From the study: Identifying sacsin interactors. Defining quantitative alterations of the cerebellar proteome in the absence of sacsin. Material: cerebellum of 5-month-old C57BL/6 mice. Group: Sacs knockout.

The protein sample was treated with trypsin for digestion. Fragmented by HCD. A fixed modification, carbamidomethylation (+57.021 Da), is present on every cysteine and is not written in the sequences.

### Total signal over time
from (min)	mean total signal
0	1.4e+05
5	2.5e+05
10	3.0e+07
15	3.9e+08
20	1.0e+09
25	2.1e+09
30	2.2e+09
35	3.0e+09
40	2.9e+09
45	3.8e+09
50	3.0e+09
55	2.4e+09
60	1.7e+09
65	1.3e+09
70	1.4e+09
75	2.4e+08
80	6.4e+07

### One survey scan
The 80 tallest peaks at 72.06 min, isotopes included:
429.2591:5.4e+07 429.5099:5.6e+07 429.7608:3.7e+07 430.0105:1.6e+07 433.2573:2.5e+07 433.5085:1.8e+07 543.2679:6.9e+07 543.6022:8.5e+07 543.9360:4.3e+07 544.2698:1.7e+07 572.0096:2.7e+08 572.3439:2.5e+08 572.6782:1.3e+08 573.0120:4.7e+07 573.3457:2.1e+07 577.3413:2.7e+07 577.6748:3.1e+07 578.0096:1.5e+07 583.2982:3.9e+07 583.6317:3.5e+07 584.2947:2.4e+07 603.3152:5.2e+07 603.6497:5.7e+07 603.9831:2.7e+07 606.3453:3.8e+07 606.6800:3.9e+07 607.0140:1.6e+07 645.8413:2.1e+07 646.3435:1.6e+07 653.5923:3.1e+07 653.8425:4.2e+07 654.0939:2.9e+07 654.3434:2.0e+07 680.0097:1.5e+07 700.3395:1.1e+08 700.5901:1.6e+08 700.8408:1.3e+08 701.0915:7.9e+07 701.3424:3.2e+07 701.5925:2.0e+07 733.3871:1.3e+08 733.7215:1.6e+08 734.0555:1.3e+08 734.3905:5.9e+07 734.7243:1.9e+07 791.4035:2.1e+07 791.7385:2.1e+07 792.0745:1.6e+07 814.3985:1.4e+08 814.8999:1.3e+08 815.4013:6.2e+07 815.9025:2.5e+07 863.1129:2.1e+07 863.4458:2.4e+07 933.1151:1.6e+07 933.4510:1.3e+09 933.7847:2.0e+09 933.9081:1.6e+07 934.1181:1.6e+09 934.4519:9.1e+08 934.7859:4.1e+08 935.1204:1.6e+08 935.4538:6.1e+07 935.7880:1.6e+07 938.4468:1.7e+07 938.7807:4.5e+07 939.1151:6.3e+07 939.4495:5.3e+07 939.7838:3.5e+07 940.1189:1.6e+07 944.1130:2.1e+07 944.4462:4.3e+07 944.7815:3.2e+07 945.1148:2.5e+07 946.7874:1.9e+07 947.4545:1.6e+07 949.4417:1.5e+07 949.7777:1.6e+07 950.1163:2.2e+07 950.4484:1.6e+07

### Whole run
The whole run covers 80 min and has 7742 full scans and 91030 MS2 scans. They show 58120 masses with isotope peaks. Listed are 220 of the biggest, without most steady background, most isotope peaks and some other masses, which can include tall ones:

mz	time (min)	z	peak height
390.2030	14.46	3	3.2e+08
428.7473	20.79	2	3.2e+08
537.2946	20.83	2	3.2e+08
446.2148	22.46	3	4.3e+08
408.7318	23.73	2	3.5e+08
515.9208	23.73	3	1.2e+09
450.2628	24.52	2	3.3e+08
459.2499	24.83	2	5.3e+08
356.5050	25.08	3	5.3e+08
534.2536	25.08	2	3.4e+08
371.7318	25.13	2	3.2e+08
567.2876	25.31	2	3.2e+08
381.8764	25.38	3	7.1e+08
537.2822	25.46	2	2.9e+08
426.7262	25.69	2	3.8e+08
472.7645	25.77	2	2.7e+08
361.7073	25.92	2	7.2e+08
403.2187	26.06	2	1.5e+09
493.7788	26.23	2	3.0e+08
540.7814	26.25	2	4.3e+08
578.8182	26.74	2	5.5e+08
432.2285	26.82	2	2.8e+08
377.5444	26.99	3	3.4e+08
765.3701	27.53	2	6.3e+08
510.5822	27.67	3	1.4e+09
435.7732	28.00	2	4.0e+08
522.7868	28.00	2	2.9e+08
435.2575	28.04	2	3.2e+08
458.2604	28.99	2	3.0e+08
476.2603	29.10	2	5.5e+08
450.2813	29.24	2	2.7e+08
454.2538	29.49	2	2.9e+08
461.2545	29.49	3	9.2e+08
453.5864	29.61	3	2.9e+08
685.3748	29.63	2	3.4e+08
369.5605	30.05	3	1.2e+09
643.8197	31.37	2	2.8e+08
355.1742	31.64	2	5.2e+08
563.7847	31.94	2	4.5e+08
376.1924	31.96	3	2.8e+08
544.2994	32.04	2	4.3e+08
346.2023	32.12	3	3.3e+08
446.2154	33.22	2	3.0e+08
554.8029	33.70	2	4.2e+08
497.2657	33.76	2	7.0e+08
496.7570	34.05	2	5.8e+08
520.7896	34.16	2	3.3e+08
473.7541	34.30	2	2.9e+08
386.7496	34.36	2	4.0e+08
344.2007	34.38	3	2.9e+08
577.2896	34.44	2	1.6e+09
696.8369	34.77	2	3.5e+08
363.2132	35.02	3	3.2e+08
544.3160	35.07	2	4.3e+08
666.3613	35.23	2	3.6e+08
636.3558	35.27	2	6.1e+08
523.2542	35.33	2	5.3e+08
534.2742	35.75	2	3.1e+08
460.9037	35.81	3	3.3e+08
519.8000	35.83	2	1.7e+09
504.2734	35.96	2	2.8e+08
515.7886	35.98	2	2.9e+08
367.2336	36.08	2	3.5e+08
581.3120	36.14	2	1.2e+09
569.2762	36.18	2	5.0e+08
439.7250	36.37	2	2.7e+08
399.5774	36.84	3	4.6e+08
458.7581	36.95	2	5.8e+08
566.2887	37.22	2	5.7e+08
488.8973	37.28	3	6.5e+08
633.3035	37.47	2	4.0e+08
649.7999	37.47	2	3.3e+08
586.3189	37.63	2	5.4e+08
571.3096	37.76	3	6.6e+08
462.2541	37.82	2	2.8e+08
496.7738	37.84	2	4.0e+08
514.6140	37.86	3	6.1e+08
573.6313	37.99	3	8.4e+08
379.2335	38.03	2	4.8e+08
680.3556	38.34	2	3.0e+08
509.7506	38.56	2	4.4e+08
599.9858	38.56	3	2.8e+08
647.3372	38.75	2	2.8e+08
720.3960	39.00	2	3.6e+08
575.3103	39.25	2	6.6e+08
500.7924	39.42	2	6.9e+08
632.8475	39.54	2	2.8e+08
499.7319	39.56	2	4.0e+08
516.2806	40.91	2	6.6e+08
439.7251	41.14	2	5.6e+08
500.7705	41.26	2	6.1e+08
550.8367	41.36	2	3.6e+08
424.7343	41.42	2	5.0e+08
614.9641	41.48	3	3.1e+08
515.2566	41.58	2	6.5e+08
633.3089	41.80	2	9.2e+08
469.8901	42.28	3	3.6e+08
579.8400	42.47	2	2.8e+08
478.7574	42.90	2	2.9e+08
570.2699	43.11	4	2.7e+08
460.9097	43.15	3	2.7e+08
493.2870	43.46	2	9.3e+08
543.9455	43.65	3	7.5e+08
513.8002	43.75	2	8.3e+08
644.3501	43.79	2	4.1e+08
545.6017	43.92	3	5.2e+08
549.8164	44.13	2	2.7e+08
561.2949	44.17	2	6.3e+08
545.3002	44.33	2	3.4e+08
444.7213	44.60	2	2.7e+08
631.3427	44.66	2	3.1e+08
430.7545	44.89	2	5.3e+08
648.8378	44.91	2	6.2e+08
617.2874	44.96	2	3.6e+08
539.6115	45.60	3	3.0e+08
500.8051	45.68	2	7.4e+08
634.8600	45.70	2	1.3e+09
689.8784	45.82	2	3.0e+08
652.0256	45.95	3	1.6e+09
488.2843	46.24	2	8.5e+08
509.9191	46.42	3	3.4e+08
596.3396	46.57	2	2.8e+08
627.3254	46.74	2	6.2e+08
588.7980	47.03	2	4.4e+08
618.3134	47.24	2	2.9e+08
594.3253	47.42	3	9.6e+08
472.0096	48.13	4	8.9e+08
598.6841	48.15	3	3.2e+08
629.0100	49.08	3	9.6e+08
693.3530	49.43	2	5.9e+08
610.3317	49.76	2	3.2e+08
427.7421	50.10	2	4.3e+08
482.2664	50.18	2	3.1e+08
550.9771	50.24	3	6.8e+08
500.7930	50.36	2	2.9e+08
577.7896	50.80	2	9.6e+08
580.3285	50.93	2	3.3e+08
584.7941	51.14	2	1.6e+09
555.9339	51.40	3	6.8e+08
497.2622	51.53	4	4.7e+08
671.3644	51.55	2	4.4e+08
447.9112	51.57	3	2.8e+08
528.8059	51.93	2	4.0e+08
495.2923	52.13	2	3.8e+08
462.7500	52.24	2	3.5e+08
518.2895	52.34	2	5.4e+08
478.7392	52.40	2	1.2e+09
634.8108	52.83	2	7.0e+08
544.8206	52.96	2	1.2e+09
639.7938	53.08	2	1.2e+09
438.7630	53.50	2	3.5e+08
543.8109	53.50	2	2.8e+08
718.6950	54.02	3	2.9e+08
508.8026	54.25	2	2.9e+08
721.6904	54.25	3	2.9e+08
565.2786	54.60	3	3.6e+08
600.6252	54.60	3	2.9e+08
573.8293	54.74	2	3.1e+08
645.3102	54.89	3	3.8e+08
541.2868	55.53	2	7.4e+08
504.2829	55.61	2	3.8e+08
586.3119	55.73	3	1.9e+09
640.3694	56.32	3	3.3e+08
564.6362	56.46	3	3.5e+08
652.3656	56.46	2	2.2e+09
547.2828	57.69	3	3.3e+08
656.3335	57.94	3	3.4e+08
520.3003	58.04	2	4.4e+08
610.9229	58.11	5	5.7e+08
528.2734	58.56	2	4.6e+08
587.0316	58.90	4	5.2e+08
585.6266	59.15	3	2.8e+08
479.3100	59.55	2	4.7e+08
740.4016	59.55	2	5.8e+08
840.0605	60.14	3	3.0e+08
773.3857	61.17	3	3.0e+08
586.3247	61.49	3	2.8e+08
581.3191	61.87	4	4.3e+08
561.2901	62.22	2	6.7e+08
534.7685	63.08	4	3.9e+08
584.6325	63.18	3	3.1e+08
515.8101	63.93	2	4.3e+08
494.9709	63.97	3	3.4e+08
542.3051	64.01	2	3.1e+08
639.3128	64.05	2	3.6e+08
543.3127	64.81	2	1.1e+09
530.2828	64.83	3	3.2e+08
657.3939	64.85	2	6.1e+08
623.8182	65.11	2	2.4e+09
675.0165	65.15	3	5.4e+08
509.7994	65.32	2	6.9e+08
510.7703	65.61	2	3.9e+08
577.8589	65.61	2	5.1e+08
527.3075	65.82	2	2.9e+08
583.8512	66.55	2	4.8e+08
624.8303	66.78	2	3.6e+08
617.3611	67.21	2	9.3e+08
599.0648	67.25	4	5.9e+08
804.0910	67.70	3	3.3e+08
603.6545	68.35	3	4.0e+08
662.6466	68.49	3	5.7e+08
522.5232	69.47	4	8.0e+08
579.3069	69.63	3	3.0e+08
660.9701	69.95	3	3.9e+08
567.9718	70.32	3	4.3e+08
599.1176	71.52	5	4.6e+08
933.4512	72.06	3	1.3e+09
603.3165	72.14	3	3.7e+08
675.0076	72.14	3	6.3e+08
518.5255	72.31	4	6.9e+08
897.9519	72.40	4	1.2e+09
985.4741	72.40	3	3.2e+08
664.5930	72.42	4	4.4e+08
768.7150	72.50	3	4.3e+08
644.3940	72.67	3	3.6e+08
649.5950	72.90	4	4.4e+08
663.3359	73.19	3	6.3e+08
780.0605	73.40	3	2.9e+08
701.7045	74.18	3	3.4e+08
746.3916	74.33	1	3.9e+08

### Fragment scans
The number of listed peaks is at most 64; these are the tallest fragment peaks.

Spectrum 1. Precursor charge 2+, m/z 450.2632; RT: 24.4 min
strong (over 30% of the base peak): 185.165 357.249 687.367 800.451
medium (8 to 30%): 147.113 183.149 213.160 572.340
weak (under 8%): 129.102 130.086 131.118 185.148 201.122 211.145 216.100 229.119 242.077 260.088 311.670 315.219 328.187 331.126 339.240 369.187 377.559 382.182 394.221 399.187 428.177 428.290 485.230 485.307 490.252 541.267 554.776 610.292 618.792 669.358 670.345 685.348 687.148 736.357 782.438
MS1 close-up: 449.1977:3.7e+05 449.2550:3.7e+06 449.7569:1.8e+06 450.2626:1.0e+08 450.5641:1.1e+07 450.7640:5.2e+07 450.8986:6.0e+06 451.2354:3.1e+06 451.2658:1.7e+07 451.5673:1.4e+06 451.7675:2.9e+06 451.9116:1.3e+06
Peak assignments: y1-H2O 129.102, y1-NH3 130.086, y1 147.113, internal PI-CO 183.149, a2 185.165, internal LD-CO 201.122, internal PI 211.145, b2 213.160, internal SGA 216.100, internal LD 229.119, internal DSG-H2O 242.077, internal DSG 260.088, b3 328.187, internal DSGA 331.126, y3-H2O 339.240, y3 357.249, y4 428.290, y5 485.307, y6 572.340, y7-H2O 669.358, y7-NH3 670.345, y7 687.367, y8-H2O 782.438, y8 800.451
Leading candidate: VLDSGAPIK [0.99]

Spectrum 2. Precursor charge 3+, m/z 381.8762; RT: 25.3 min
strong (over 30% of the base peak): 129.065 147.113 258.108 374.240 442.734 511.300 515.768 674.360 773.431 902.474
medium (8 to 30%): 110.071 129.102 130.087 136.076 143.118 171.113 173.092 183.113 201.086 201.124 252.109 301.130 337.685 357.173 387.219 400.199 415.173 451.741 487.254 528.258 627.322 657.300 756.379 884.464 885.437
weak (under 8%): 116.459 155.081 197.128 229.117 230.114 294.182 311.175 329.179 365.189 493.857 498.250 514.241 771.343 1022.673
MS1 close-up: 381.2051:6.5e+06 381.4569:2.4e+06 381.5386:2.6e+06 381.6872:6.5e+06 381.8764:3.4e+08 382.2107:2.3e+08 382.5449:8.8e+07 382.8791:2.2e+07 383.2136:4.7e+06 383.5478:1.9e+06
Peak assignments: imm H 110.071, internal GA 129.065, y1-H2O 129.102, y1-NH3 130.087, imm Y 136.076, a2 143.118, y1 147.113, b2 171.113, internal AE-CO 173.092, internal AE 201.086, internal EV-CO 201.124, internal EV 229.117, internal HN 252.109, internal GAE 258.108, internal YH 301.130, y5 2+ 337.685, y3 374.240, y6 2+ 387.219, internal VYH 400.199, internal YHN 415.173, y7-H2O 2+ 442.734, y7 2+ 451.741, y8 2+ 487.254, y4 511.300, internal VYHN 514.241, y9 2+ 515.768, internal YHNL 528.258, y5 674.360, y6 773.431, y7-H2O 884.464, y7-NH3 885.437, y7 902.474
Leading candidate: IGAEVYHNLK [0.99]

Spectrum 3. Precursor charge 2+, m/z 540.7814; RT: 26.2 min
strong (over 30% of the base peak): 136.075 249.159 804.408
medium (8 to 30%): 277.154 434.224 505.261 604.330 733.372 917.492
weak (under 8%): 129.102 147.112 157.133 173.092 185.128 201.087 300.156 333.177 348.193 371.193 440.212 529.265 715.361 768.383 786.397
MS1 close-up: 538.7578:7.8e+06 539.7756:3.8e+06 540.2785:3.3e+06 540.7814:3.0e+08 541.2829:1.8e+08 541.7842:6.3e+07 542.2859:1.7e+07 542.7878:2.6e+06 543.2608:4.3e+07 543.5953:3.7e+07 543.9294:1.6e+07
Peak assignments: y1-H2O 129.102, imm Y 136.075, y1 147.112, internal LA-CO 157.133, internal AT 173.092, internal LA 185.128, internal AE 201.087, a2 249.159, b2 277.154, internal AEV 300.156, y3 333.177, b3 348.193, internal AEVA 371.193, y4 434.224, y5 505.261, y6 604.330, y7-H2O 715.361, y7 733.372, y8-H2O 786.397, y8 804.408, y9 917.492
Leading candidate: YLAEVATGEK [0.99]

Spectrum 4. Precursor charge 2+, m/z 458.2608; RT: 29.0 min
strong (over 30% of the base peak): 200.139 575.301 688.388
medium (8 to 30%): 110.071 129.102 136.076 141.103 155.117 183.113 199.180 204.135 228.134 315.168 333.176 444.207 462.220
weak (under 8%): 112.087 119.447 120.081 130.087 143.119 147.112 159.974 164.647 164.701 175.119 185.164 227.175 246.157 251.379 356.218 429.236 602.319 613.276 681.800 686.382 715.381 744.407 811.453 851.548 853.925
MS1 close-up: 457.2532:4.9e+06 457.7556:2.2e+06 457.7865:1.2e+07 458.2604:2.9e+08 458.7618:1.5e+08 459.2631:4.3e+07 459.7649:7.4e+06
Peak assignments: y1-H2O 129.102, y1-NH3 130.087, y1 147.112, internal II-CO 199.180, a2 200.139, y2 204.135, internal II 227.175, b2 228.134, y3-H2O 315.168, y3 333.176, internal ILE 356.218, y4-H2O 444.207, y4 462.220, y5 575.301, y6 688.388
Leading candidate: NIILEEGK [0.99]

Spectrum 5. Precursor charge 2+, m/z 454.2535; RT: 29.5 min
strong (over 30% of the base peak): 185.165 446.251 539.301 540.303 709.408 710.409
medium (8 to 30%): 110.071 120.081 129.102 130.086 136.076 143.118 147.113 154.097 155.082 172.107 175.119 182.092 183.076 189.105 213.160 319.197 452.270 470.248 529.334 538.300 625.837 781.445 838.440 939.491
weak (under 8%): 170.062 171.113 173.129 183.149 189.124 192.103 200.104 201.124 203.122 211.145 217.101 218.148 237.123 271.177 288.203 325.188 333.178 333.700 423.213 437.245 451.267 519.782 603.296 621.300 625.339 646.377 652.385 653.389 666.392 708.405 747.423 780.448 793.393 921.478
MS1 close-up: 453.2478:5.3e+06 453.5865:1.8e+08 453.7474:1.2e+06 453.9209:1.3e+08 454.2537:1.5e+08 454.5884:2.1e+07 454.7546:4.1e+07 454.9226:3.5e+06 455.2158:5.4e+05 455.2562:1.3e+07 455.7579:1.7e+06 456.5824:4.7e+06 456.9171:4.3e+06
Peak assignments: imm Y 136.076, a2 172.107, y1 175.119, b2-H2O 182.092, b2-NH3 183.076, b2 200.104, y2-NH3 271.177, y2 288.203, y3 451.267, y4 538.300, y6 708.405
Leading candidate: QAGLSYIR [0.90]

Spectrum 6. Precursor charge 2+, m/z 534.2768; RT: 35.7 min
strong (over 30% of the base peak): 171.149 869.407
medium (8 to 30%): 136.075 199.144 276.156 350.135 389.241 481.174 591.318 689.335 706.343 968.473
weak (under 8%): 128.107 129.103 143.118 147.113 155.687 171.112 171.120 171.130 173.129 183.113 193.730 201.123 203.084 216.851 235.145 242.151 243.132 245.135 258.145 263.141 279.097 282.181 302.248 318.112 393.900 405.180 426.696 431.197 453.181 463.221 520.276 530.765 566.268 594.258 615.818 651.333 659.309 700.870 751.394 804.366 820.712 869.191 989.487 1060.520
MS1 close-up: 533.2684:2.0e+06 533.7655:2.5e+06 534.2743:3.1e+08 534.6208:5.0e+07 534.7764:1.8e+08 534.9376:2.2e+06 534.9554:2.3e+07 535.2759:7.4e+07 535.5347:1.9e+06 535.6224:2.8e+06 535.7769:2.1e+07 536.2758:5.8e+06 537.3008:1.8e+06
Peak assignments: y1-H2O 129.103, imm Y 136.075, y1 147.113, a2 171.149, b2 199.144, internal AM 203.084, internal VY-CO 235.145, internal IE 243.132, y2-H2O 258.145, internal VY 263.141, y2 276.156, internal YD 279.097, internal DAM 318.112, internal YDA 350.135, y3 389.241, y7-NH3 2+ 426.696, internal DAMI 431.197, internal YDAM 481.174, y4 520.276, y5 591.318, y6 706.343, y7 869.407, y8 968.473
Leading candidate: VVYDAMIEK [0.99]

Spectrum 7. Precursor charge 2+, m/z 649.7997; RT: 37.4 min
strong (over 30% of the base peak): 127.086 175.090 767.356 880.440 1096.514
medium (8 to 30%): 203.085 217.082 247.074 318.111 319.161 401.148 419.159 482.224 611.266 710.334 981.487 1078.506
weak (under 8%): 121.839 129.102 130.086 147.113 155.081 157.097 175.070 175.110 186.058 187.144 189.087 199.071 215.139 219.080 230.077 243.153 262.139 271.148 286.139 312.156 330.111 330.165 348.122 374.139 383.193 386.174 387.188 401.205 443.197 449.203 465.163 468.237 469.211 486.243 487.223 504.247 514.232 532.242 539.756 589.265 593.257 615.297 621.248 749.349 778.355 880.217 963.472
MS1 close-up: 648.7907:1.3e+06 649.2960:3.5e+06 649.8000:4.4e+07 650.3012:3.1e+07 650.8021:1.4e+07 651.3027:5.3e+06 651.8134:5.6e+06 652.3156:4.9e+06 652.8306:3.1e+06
Peak assignments: y1-H2O 129.102, y1-NH3 130.086, y1 147.113, internal GV 157.097, a2 175.090, internal TL-CO 187.144, internal DT-CO 189.087, internal DT-H2O 199.071, b2 203.085, internal TL 215.139, internal DT 217.082, internal MD-CO 219.080, internal MD 247.074, y2 262.139, internal GVE 286.139, internal DTL-H2O 312.156, b3 318.111, y3 319.161, internal MDT-H2O 330.111, internal DTL 330.165, internal MDT 348.122, internal DTLG 387.188, b4-H2O 401.148, b4 419.159, internal GVEY 449.203, internal EYGD 465.163, y4 482.224, a5 504.247, b5-H2O 514.232, b5 532.242, y10-H2O 2+ 539.756, b6 589.265, y5-H2O 593.257, y5 611.266, y6 710.334, y7-H2O 749.349, y7 767.356, y8 880.440, y9-H2O 963.472, y9 981.487, y10-H2O 1078.506, y10 1096.514
Leading candidate: AMDTLGVEYGDK [0.99]

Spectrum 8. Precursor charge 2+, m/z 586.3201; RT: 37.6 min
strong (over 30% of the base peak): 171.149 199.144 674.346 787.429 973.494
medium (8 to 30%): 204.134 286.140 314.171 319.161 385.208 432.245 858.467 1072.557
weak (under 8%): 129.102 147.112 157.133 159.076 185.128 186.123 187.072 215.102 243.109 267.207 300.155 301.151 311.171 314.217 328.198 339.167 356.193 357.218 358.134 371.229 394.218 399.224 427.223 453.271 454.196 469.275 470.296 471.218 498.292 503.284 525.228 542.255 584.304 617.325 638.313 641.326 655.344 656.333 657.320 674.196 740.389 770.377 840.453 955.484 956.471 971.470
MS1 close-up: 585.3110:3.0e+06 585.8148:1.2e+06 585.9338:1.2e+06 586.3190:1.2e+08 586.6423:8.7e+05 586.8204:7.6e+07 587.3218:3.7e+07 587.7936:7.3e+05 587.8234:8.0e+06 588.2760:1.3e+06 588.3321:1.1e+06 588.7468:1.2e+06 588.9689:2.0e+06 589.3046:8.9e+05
Peak assignments: y1-H2O 129.102, y1 147.112, internal AL-CO 157.133, internal DA-CO 159.076, a2 171.149, internal AL 185.128, y2-H2O 186.123, internal DA 187.072, b2 199.144, y2 204.134, internal VD 215.102, internal GNA 243.109, internal VDA 286.140, internal DAL 300.155, y3-H2O 301.151, b3 314.171, y3 319.161, internal ALGN 356.193, b4 385.208, y8 2+ 394.218, internal VDAL 399.224, y4 432.245, a5 470.296, b5 498.292, y5 503.284, y6 617.325, y7-H2O 656.333, y7-NH3 657.320, y7 674.346, b8 740.389, y8 787.429, y9-H2O 840.453, y9 858.467, y10-H2O 955.484, y10-NH3 956.471, y10 973.494, y11 1072.557
Leading candidate: VVDALGNAIDGK [0.99]

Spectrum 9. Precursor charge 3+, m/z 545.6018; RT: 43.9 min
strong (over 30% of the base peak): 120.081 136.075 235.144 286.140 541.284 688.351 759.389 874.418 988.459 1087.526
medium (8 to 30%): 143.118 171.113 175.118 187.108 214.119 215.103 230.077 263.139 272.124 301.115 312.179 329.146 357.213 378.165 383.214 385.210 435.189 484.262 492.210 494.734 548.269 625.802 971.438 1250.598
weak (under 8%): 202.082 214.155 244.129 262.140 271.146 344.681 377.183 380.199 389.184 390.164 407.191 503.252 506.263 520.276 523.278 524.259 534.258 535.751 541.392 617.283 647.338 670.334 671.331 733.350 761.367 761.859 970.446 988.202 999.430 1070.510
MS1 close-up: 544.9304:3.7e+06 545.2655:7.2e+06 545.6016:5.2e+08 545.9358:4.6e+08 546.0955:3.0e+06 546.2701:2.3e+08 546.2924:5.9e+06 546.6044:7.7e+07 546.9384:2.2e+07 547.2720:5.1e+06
Peak assignments: imm F 120.081, imm Y 136.075, a2 143.118, b2 171.113, y1 175.118, internal DV-CO 187.108, internal ND-CO 202.082, internal VN 214.119, internal DV 215.103, internal ND 230.077, internal VY-CO 235.144, y5-H2O 2+ 262.140, internal VY 263.139, y5 2+ 271.146, internal GDV 272.124, b3 286.140, internal NDA 301.115, y2 312.179, internal VND 329.146, y6 2+ 344.681, a4 357.213, internal YVN 377.183, internal DVY 378.165, y7 2+ 380.199, y3 383.214, b4 385.210, internal GDVY 435.189, y4 484.262, internal YVND 492.210, y9 2+ 494.734, a5 520.276, y5-H2O 523.278, y5-NH3 524.259, y10-NH3 2+ 535.751, y5 541.284, b5 548.269, y11-NH3 2+ 617.283, y11 2+ 625.802, b6 647.338, y6-H2O 670.334, y6-NH3 671.331, y6 688.351, y7 759.389, y14 2+ 761.367, y8 874.418, y9-H2O 970.446, y9-NH3 971.438, y9 988.459, y10-NH3 1070.510, y10 1087.526, y11 1250.598
Leading candidate: LGDVYVNDAFGTAHR [0.99]

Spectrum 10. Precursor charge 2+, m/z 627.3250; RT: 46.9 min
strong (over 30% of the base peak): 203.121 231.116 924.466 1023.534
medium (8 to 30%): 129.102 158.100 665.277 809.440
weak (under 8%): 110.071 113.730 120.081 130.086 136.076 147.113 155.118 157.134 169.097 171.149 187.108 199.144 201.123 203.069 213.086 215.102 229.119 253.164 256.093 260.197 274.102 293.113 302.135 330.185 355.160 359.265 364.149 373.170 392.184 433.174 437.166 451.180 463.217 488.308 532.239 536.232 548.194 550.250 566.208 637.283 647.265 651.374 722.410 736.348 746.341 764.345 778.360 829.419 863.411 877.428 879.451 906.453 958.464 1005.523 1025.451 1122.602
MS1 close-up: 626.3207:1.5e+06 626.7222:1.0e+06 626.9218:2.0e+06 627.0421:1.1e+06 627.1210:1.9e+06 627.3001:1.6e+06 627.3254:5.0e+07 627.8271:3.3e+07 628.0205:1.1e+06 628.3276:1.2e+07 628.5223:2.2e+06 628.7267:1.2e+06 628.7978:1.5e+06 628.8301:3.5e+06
Peak assignments: y1-H2O 129.102, y1-NH3 130.086, imm Y 136.076, y1 147.113, internal VV-CO 171.149, internal VD-CO 187.108, internal VV 199.144, internal EV-CO 201.123, a2 203.121, internal VD 215.102, internal EV 229.119, b2 231.116, internal DSA-H2O 256.093, y2 260.197, internal DSA 274.102, internal YE 293.113, internal VDS 302.135, b3 330.185, y3 359.265, internal AYE 364.149, internal VDSA 373.170, internal YEV 392.184, internal DSAY 437.166, internal SAYE 451.180, internal AYEV 463.217, y4 488.308, b5 532.239, y5 651.374, y6 722.410, y7 809.440, y8-H2O 906.453, y8 924.466, y9-H2O 1005.523, y9 1023.534, y10 1122.602
Leading candidate: MVVDSAYEVIK [0.99]

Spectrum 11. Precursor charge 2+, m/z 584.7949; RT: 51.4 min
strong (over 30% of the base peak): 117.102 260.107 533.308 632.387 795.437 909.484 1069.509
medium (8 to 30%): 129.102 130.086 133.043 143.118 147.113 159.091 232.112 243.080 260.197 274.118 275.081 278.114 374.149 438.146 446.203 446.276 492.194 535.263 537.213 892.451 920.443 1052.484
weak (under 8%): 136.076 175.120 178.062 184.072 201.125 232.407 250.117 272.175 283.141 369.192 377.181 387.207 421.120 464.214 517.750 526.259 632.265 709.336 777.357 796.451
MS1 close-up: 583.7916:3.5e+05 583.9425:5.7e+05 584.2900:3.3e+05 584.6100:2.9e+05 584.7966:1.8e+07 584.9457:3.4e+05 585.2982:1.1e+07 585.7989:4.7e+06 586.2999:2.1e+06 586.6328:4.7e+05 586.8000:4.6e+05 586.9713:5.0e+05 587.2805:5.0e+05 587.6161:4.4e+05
Peak assignments: y1-H2O 129.102, y1-NH3 130.086, imm C(cam) 133.043, imm Y 136.076, y1 147.113, imm W 159.091, a2 232.112, internal NY-CO 250.117, b2 260.107, y2 260.197, internal SW 274.118, internal CN 275.081, internal NY 278.114, b3 374.149, internal NYV 377.181, internal CNY 438.146, y3 446.276, internal NYVS 464.214, y8-H2O 2+ 526.259, y4 533.308, y8 2+ 535.263, b4 537.213, y6 795.437, y7-NH3 892.451, y7 909.484, y8-NH3 1052.484, y8 1069.509
Leading candidate: VCNYVSWIK [0.99]

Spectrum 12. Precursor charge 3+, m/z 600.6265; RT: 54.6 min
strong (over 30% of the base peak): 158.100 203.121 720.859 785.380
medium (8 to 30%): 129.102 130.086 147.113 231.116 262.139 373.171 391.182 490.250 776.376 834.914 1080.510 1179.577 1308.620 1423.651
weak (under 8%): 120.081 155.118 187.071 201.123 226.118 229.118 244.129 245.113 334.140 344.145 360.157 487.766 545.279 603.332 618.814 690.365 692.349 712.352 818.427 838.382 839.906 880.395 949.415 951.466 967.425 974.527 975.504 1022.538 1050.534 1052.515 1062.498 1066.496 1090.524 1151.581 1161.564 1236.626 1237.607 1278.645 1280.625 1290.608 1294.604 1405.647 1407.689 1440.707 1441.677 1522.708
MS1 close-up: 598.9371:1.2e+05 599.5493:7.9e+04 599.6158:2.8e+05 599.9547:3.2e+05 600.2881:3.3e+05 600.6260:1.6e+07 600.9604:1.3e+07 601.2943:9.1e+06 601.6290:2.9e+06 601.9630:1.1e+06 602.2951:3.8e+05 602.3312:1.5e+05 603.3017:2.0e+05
Peak assignments: imm F 120.081, y1-H2O 129.102, y1-NH3 130.086, y1 147.113, internal EG 187.071, internal SI 201.123, a2 203.121, internal VE 229.118, b2 231.116, y2-H2O 244.129, y2-NH3 245.113, y2 262.139, internal EGF 334.140, internal VED 344.145, b3 360.157, y3-H2O 373.171, y3 391.182, y9 2+ 487.766, y4 490.250, y10 2+ 545.279, y5 603.332, y11 2+ 618.814, y6 690.365, y12 2+ 692.349, y13-NH3 2+ 712.352, y13 2+ 720.859, y14-H2O 2+ 776.376, y14 2+ 785.380, y8 818.427, y15 2+ 834.914, y9 974.527, y11 1236.626, y13 1440.707
Leading candidate: MVEGFFDRGASIVEDK [0.99]

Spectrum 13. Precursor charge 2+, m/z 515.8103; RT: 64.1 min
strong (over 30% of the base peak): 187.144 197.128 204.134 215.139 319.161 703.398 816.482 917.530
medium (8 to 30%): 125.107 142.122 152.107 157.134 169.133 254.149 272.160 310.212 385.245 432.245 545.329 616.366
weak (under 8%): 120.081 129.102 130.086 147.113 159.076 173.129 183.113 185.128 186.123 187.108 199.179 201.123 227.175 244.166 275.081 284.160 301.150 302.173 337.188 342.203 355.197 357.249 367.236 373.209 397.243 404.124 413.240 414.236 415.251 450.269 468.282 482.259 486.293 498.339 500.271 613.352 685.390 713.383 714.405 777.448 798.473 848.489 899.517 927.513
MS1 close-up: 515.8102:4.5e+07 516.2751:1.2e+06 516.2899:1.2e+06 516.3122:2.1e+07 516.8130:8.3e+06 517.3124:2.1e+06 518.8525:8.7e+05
Peak assignments: y1-H2O 129.102, y1-NH3 130.086, y1 147.113, internal AL-CO 157.134, internal SA 159.076, internal LS-CO 173.129, internal LS-H2O 183.113, internal AL 185.128, y2-H2O 186.123, y2-NH3 187.108, a2 187.144, b2-H2O 197.128, internal LL-CO 199.179, internal LS 201.123, y2 204.134, b2 215.139, internal LL 227.175, internal LSA-H2O 254.149, internal LSA 272.160, internal TLS-H2O 284.160, y3-H2O 301.150, internal TLS 302.173, b3-H2O 310.212, y3 319.161, internal LLD 342.203, internal TLSA 373.209, internal LSAL 385.245, b4-H2O 397.243, internal ALLD 413.240, y4-H2O 414.236, b4 415.251, y4 432.245, b5-H2O 468.282, b5 486.293, y5 545.329, y6 616.366, y7-H2O 685.390, y7 703.398, y8-H2O 798.473, y8 816.482, y9-H2O 899.517, y9 917.530
Leading candidate: LTLSALLDGK [0.70]; LTLSALIDGK [0.30]

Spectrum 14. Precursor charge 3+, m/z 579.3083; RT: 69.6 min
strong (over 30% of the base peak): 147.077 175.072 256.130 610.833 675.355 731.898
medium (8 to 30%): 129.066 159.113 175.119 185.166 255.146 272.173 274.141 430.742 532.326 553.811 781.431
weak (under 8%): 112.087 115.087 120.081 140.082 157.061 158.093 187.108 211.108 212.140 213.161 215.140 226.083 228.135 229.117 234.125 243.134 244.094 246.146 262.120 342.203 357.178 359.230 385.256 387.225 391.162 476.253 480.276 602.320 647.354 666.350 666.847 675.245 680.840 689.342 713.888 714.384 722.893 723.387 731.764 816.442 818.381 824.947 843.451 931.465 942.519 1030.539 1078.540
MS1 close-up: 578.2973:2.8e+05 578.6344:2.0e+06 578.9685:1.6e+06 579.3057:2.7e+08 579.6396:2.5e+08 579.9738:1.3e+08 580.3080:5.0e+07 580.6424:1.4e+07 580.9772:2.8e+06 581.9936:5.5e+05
Peak assignments: imm R-NH3 112.087, imm F 120.081, a2 147.077, b2-H2O 157.061, y1-NH3 158.093, internal SV-CO 159.113, b2 175.072, y1 175.119, internal VL-CO 185.166, internal SV 187.108, internal VL 213.161, internal LE-CO 215.140, internal EN-H2O 226.083, internal NF-CO 234.125, internal LE 243.134, internal EN 244.094, a3 246.146, y2-NH3 255.146, b3-H2O 256.130, internal NF 262.120, y2 272.173, b3 274.141, internal VLE 342.203, internal LEN 357.178, a4 359.230, y3 385.256, b4 387.225, internal ENF 391.162, y7 2+ 430.742, y8 2+ 480.276, y4 532.326, y9 2+ 553.811, y10-NH3 2+ 602.320, y10 2+ 610.833, y5 647.354, y11-H2O 2+ 666.350, y11-NH3 2+ 666.847, y11 2+ 675.355, y12-H2O 2+ 722.893, y12-NH3 2+ 723.387, y12 2+ 731.898, y13 2+ 781.431, y14 2+ 824.947, y7-NH3 843.451, y8-NH3 942.519
Leading candidate: SSVLENFVGRDFLPR [0.99]

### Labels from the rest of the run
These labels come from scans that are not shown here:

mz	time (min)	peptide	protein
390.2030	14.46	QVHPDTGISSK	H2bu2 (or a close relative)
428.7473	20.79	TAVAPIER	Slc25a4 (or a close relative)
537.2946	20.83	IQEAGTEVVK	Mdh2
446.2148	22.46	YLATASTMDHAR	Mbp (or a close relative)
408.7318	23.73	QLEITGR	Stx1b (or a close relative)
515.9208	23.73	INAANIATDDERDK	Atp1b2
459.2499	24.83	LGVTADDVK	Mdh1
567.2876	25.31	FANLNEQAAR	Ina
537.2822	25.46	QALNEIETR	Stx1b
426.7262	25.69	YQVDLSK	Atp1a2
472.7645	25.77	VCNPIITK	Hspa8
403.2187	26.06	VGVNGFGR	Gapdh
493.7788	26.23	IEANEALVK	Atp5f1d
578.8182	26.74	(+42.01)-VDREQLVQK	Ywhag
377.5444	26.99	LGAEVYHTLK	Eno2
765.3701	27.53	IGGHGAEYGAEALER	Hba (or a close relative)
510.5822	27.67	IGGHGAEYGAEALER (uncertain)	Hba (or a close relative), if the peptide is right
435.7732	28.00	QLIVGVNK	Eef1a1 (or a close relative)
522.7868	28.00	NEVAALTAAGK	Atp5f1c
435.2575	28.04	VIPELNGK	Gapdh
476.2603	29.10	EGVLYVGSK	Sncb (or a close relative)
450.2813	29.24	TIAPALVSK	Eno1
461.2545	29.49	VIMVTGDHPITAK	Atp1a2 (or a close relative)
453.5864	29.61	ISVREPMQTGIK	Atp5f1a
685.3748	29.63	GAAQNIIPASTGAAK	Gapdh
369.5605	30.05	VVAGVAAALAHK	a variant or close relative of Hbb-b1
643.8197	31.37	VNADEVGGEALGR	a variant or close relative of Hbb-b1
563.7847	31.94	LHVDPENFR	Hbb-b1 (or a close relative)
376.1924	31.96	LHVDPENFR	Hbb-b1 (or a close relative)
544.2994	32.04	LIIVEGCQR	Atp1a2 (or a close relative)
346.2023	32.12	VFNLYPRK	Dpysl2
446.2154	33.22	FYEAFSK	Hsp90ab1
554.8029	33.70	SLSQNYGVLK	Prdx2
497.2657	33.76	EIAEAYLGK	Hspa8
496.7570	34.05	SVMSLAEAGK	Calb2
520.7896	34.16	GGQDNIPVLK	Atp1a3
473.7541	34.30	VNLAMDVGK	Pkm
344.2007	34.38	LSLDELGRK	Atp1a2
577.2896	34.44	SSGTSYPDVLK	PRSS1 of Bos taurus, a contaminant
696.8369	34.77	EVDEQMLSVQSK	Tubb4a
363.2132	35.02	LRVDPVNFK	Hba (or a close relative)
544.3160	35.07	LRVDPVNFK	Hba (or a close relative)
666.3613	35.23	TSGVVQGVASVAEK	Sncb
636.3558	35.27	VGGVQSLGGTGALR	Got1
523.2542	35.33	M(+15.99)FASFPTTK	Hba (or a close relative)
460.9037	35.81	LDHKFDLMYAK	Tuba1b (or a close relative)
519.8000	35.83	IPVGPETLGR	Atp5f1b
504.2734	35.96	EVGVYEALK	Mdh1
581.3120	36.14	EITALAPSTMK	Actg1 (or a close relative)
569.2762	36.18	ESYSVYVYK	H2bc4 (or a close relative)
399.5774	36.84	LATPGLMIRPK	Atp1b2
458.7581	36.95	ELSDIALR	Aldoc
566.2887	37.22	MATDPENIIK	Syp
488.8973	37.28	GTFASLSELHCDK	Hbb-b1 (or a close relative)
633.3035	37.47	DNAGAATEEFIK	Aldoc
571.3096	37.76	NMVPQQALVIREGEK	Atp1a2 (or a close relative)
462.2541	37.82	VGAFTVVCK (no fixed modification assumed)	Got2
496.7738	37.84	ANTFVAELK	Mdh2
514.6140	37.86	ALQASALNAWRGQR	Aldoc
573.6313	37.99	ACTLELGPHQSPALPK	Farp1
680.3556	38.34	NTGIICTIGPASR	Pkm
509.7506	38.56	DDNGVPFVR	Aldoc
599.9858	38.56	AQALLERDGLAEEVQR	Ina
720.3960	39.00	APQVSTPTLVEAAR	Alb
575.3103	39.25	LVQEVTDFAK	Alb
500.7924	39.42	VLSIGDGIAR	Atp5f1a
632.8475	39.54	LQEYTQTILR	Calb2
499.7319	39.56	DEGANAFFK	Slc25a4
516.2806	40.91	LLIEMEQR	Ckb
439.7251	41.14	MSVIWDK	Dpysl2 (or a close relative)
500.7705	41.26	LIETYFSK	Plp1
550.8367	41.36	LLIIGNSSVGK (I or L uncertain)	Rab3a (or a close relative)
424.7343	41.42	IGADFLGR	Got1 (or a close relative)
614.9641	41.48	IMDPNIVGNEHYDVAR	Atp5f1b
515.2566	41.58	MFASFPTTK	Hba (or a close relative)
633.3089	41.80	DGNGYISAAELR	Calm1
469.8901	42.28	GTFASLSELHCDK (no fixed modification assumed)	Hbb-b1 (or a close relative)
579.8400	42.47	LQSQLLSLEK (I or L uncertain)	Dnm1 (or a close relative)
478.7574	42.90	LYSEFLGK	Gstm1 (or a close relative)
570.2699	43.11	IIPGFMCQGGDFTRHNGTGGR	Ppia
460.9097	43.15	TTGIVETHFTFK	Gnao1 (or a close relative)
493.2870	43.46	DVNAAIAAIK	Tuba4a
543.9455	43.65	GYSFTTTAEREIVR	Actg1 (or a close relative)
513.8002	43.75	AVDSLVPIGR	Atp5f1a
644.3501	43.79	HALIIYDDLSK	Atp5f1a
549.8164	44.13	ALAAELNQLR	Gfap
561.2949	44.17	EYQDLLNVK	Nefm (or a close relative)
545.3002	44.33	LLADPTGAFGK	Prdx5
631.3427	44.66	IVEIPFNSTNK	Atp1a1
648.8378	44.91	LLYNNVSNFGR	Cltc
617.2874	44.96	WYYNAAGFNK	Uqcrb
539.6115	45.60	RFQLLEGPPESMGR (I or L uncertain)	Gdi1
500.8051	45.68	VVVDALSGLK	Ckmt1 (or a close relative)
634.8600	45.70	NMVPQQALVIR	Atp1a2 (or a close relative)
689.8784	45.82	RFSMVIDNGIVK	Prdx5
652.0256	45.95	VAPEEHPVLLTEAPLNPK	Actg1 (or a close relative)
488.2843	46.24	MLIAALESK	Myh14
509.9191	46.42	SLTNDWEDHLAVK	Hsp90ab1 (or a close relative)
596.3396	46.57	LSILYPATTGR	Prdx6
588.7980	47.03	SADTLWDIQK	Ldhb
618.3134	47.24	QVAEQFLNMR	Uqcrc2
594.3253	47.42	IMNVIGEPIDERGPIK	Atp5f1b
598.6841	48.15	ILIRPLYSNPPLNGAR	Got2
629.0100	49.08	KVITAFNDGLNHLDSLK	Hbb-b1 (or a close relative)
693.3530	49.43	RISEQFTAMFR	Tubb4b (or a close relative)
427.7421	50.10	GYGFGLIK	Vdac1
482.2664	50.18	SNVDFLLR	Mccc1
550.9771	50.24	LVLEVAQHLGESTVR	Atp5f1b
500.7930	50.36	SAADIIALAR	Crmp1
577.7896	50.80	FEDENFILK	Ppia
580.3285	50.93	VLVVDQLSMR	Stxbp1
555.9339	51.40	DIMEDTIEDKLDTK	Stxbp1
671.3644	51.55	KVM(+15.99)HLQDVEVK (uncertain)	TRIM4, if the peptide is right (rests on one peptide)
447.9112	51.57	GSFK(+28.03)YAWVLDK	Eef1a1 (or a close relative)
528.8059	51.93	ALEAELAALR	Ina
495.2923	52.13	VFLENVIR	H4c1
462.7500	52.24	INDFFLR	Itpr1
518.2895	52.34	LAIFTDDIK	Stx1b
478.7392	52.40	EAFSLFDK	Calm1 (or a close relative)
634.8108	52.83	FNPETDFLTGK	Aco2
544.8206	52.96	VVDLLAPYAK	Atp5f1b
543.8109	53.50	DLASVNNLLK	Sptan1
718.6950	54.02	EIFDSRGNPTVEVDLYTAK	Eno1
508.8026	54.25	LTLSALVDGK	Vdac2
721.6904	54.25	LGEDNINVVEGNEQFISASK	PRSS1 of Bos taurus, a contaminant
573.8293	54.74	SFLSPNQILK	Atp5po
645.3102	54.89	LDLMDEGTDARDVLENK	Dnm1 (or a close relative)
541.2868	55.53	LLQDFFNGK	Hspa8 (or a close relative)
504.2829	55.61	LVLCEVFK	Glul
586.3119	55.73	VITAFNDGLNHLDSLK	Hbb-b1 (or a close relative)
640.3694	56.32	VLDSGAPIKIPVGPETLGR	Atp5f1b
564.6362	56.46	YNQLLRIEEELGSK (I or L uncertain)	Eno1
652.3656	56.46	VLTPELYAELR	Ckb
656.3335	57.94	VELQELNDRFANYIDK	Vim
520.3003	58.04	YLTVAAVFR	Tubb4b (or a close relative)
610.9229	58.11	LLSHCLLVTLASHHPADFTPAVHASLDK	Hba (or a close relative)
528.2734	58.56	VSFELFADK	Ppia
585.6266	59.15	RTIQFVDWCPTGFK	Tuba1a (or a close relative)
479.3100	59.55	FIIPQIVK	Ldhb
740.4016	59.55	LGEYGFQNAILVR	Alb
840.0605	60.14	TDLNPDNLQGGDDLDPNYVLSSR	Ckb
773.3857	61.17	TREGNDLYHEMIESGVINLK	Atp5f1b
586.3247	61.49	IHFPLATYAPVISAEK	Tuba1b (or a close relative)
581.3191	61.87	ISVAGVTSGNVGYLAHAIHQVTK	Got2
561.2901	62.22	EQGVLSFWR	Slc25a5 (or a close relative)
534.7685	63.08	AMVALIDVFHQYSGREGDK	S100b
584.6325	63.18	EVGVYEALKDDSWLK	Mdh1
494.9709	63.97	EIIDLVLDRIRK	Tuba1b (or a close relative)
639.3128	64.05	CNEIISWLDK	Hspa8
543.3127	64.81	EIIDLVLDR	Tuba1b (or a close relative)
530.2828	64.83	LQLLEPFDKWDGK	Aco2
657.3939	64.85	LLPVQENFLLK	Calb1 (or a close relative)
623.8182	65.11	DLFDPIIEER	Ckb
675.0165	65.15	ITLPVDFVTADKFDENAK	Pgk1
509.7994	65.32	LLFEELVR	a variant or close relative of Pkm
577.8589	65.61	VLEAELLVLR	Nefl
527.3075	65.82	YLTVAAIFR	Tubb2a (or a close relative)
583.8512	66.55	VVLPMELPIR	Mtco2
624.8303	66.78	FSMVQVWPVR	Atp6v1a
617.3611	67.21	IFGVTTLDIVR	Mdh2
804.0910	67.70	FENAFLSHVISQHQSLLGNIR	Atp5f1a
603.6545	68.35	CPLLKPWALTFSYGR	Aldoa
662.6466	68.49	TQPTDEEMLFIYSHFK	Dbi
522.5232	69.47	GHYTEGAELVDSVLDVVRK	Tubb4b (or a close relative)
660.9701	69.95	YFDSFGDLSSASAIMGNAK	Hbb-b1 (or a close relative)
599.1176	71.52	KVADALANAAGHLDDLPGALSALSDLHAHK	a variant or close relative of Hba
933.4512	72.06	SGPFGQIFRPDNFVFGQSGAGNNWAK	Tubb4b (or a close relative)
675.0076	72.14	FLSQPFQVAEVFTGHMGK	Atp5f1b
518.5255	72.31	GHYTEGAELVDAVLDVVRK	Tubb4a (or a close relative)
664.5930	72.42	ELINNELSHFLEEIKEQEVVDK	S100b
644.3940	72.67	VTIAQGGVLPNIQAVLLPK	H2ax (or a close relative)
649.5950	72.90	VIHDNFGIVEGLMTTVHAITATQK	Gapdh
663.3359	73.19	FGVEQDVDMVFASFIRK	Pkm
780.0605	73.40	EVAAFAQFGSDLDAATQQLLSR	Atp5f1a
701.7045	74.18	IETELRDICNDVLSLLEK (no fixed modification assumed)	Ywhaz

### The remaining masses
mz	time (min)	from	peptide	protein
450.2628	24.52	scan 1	VLDSGAPIK	Atp5f1b
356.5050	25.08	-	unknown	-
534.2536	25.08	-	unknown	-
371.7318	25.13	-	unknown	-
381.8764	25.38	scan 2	IGAEVYHNLK	Eno1
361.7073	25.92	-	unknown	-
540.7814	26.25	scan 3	YLAEVATGEK	Ywhag
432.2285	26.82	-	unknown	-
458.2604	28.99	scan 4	NIILEEGK	Cfl1
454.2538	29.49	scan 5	QAGLSYIR	Atp5f1e (or a close relative)
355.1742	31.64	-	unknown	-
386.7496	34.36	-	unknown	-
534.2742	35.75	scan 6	VVYDAMIEK	Ptprz1
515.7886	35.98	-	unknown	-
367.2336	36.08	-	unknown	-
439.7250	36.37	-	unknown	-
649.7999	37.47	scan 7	AMDTLGVEYGDK	Gnao1
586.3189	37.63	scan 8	VVDALGNAIDGK	Atp5f1a
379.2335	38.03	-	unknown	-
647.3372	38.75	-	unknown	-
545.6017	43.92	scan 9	LGDVYVNDAFGTAHR	Pgk1 (or a close relative)
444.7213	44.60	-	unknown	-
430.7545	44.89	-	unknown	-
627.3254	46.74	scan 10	MVVDSAYEVIK	Ldhb
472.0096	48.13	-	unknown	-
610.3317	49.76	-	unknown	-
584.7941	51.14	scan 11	VCNYVSWIK	PRSS1 of Bos taurus, a contaminant
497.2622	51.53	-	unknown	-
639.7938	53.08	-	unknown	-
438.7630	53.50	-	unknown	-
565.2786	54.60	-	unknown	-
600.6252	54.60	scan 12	MVEGFFDRGASIVEDK	Glud1 (or a close relative)
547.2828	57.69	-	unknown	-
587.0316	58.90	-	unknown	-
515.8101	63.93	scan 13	LTLSALLDGK (I or L uncertain)	Vdac1 (or a close relative)
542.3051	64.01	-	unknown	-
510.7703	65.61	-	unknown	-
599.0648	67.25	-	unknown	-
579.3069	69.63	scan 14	SSVLENFVGRDFLPR	Dnm1 (or a close relative)
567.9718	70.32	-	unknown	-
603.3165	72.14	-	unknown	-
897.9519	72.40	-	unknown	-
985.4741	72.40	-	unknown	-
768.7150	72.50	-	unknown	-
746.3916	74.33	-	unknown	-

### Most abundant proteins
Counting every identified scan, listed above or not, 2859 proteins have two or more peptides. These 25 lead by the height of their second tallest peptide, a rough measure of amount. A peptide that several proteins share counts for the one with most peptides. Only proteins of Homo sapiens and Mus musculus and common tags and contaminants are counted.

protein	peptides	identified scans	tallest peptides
Creatine kinase B-type (Ckb, Q04447)	45	274	2.4e+09 2.2e+09 6.6e+08
Hemoglobin subunit beta-1 (Hbb-b1, P02088)	39	273	1.9e+09 1.6e+09 1.2e+09
Serine protease 1 (PRSS1, P00760, Bos taurus), a common contaminant	18	156	1.7e+09 1.6e+09 1.6e+09
Tubulin beta-4B chain (Tubb4b, P68372)	49	358	1.6e+09 1.3e+09 8.9e+08
ATP synthase F(1) complex catalytic subunit beta, mitochondrial (Atp5f1b, P56480)	50	238	1.7e+09 1.2e+09 9.6e+08
Actin, cytoplasmic 2 (Actg1, P63260)	52	153	1.6e+09 1.2e+09 7.5e+08
Tubulin alpha-1B chain (Tuba1b, P05213) (or a close relative)	53	257	1.1e+09 1.1e+09 1.0e+09
Sodium/potassium-transporting ATPase subunit alpha-2 (Atp1a2, Q6PIE5)	68	186	1.3e+09 9.2e+08 6.6e+08
Calmodulin-1 (Calm1, P0DP26)	11	32	1.2e+09 9.2e+08 1.3e+08
Isoform 4 of Myelin basic protein (Mbp, P04370-4)	31	129	1.6e+09 7.8e+08 4.3e+08
Heat shock cognate 71 kDa protein (Hspa8, P63017)	42	96	7.4e+08 7.0e+08 5.2e+08
14-3-3 protein zeta/delta (Ywhaz, P63101)	28	55	7.0e+08 7.0e+08 3.6e+08
Pyruvate kinase PKM (Pkm, P52480)	56	168	6.9e+08 6.9e+08 6.3e+08
ATP synthase F(1) complex subunit alpha, mitochondrial (Atp5f1a, Q03265)	47	149	8.3e+08 6.9e+08 5.4e+08
Hemoglobin subunit alpha (Hba, P01942)	30	162	1.4e+09 6.5e+08 6.3e+08
Dihydropyrimidinase-related protein 2 (Dpysl2, O08553)	40	219	1.1e+09 6.3e+08 5.6e+08
Albumin (Alb, P07724)	38	104	6.6e+08 5.8e+08 3.6e+08
Fructose-bisphosphate aldolase C (Aldoc, P05063)	38	91	6.1e+08 5.8e+08 4.4e+08
Phosphoglycerate kinase 1 (Pgk1, P09411)	31	75	5.4e+08 5.2e+08 1.6e+08
Aspartate aminotransferase, cytoplasmic (Got1, P05201)	34	61	6.1e+08 5.0e+08 2.1e+08
L-lactate dehydrogenase B chain (Ldhb, P16125)	20	79	6.2e+08 4.7e+08 4.4e+08
Peptidyl-prolyl cis-trans isomerase A (Ppia, P17742)	17	118	9.6e+08 4.6e+08 2.7e+08
Sodium/potassium-transporting ATPase subunit beta-2 (Atp1b2, P14231)	18	41	1.2e+09 4.6e+08 1.1e+08
Glyceraldehyde-3-phosphate dehydrogenase (Gapdh, P16858)	25	159	1.5e+09 4.4e+08 3.4e+08
Non-selective voltage-gated ion channel VDAC1 (Vdac1, Q60932)	24	52	4.3e+08 4.3e+08 1.9e+08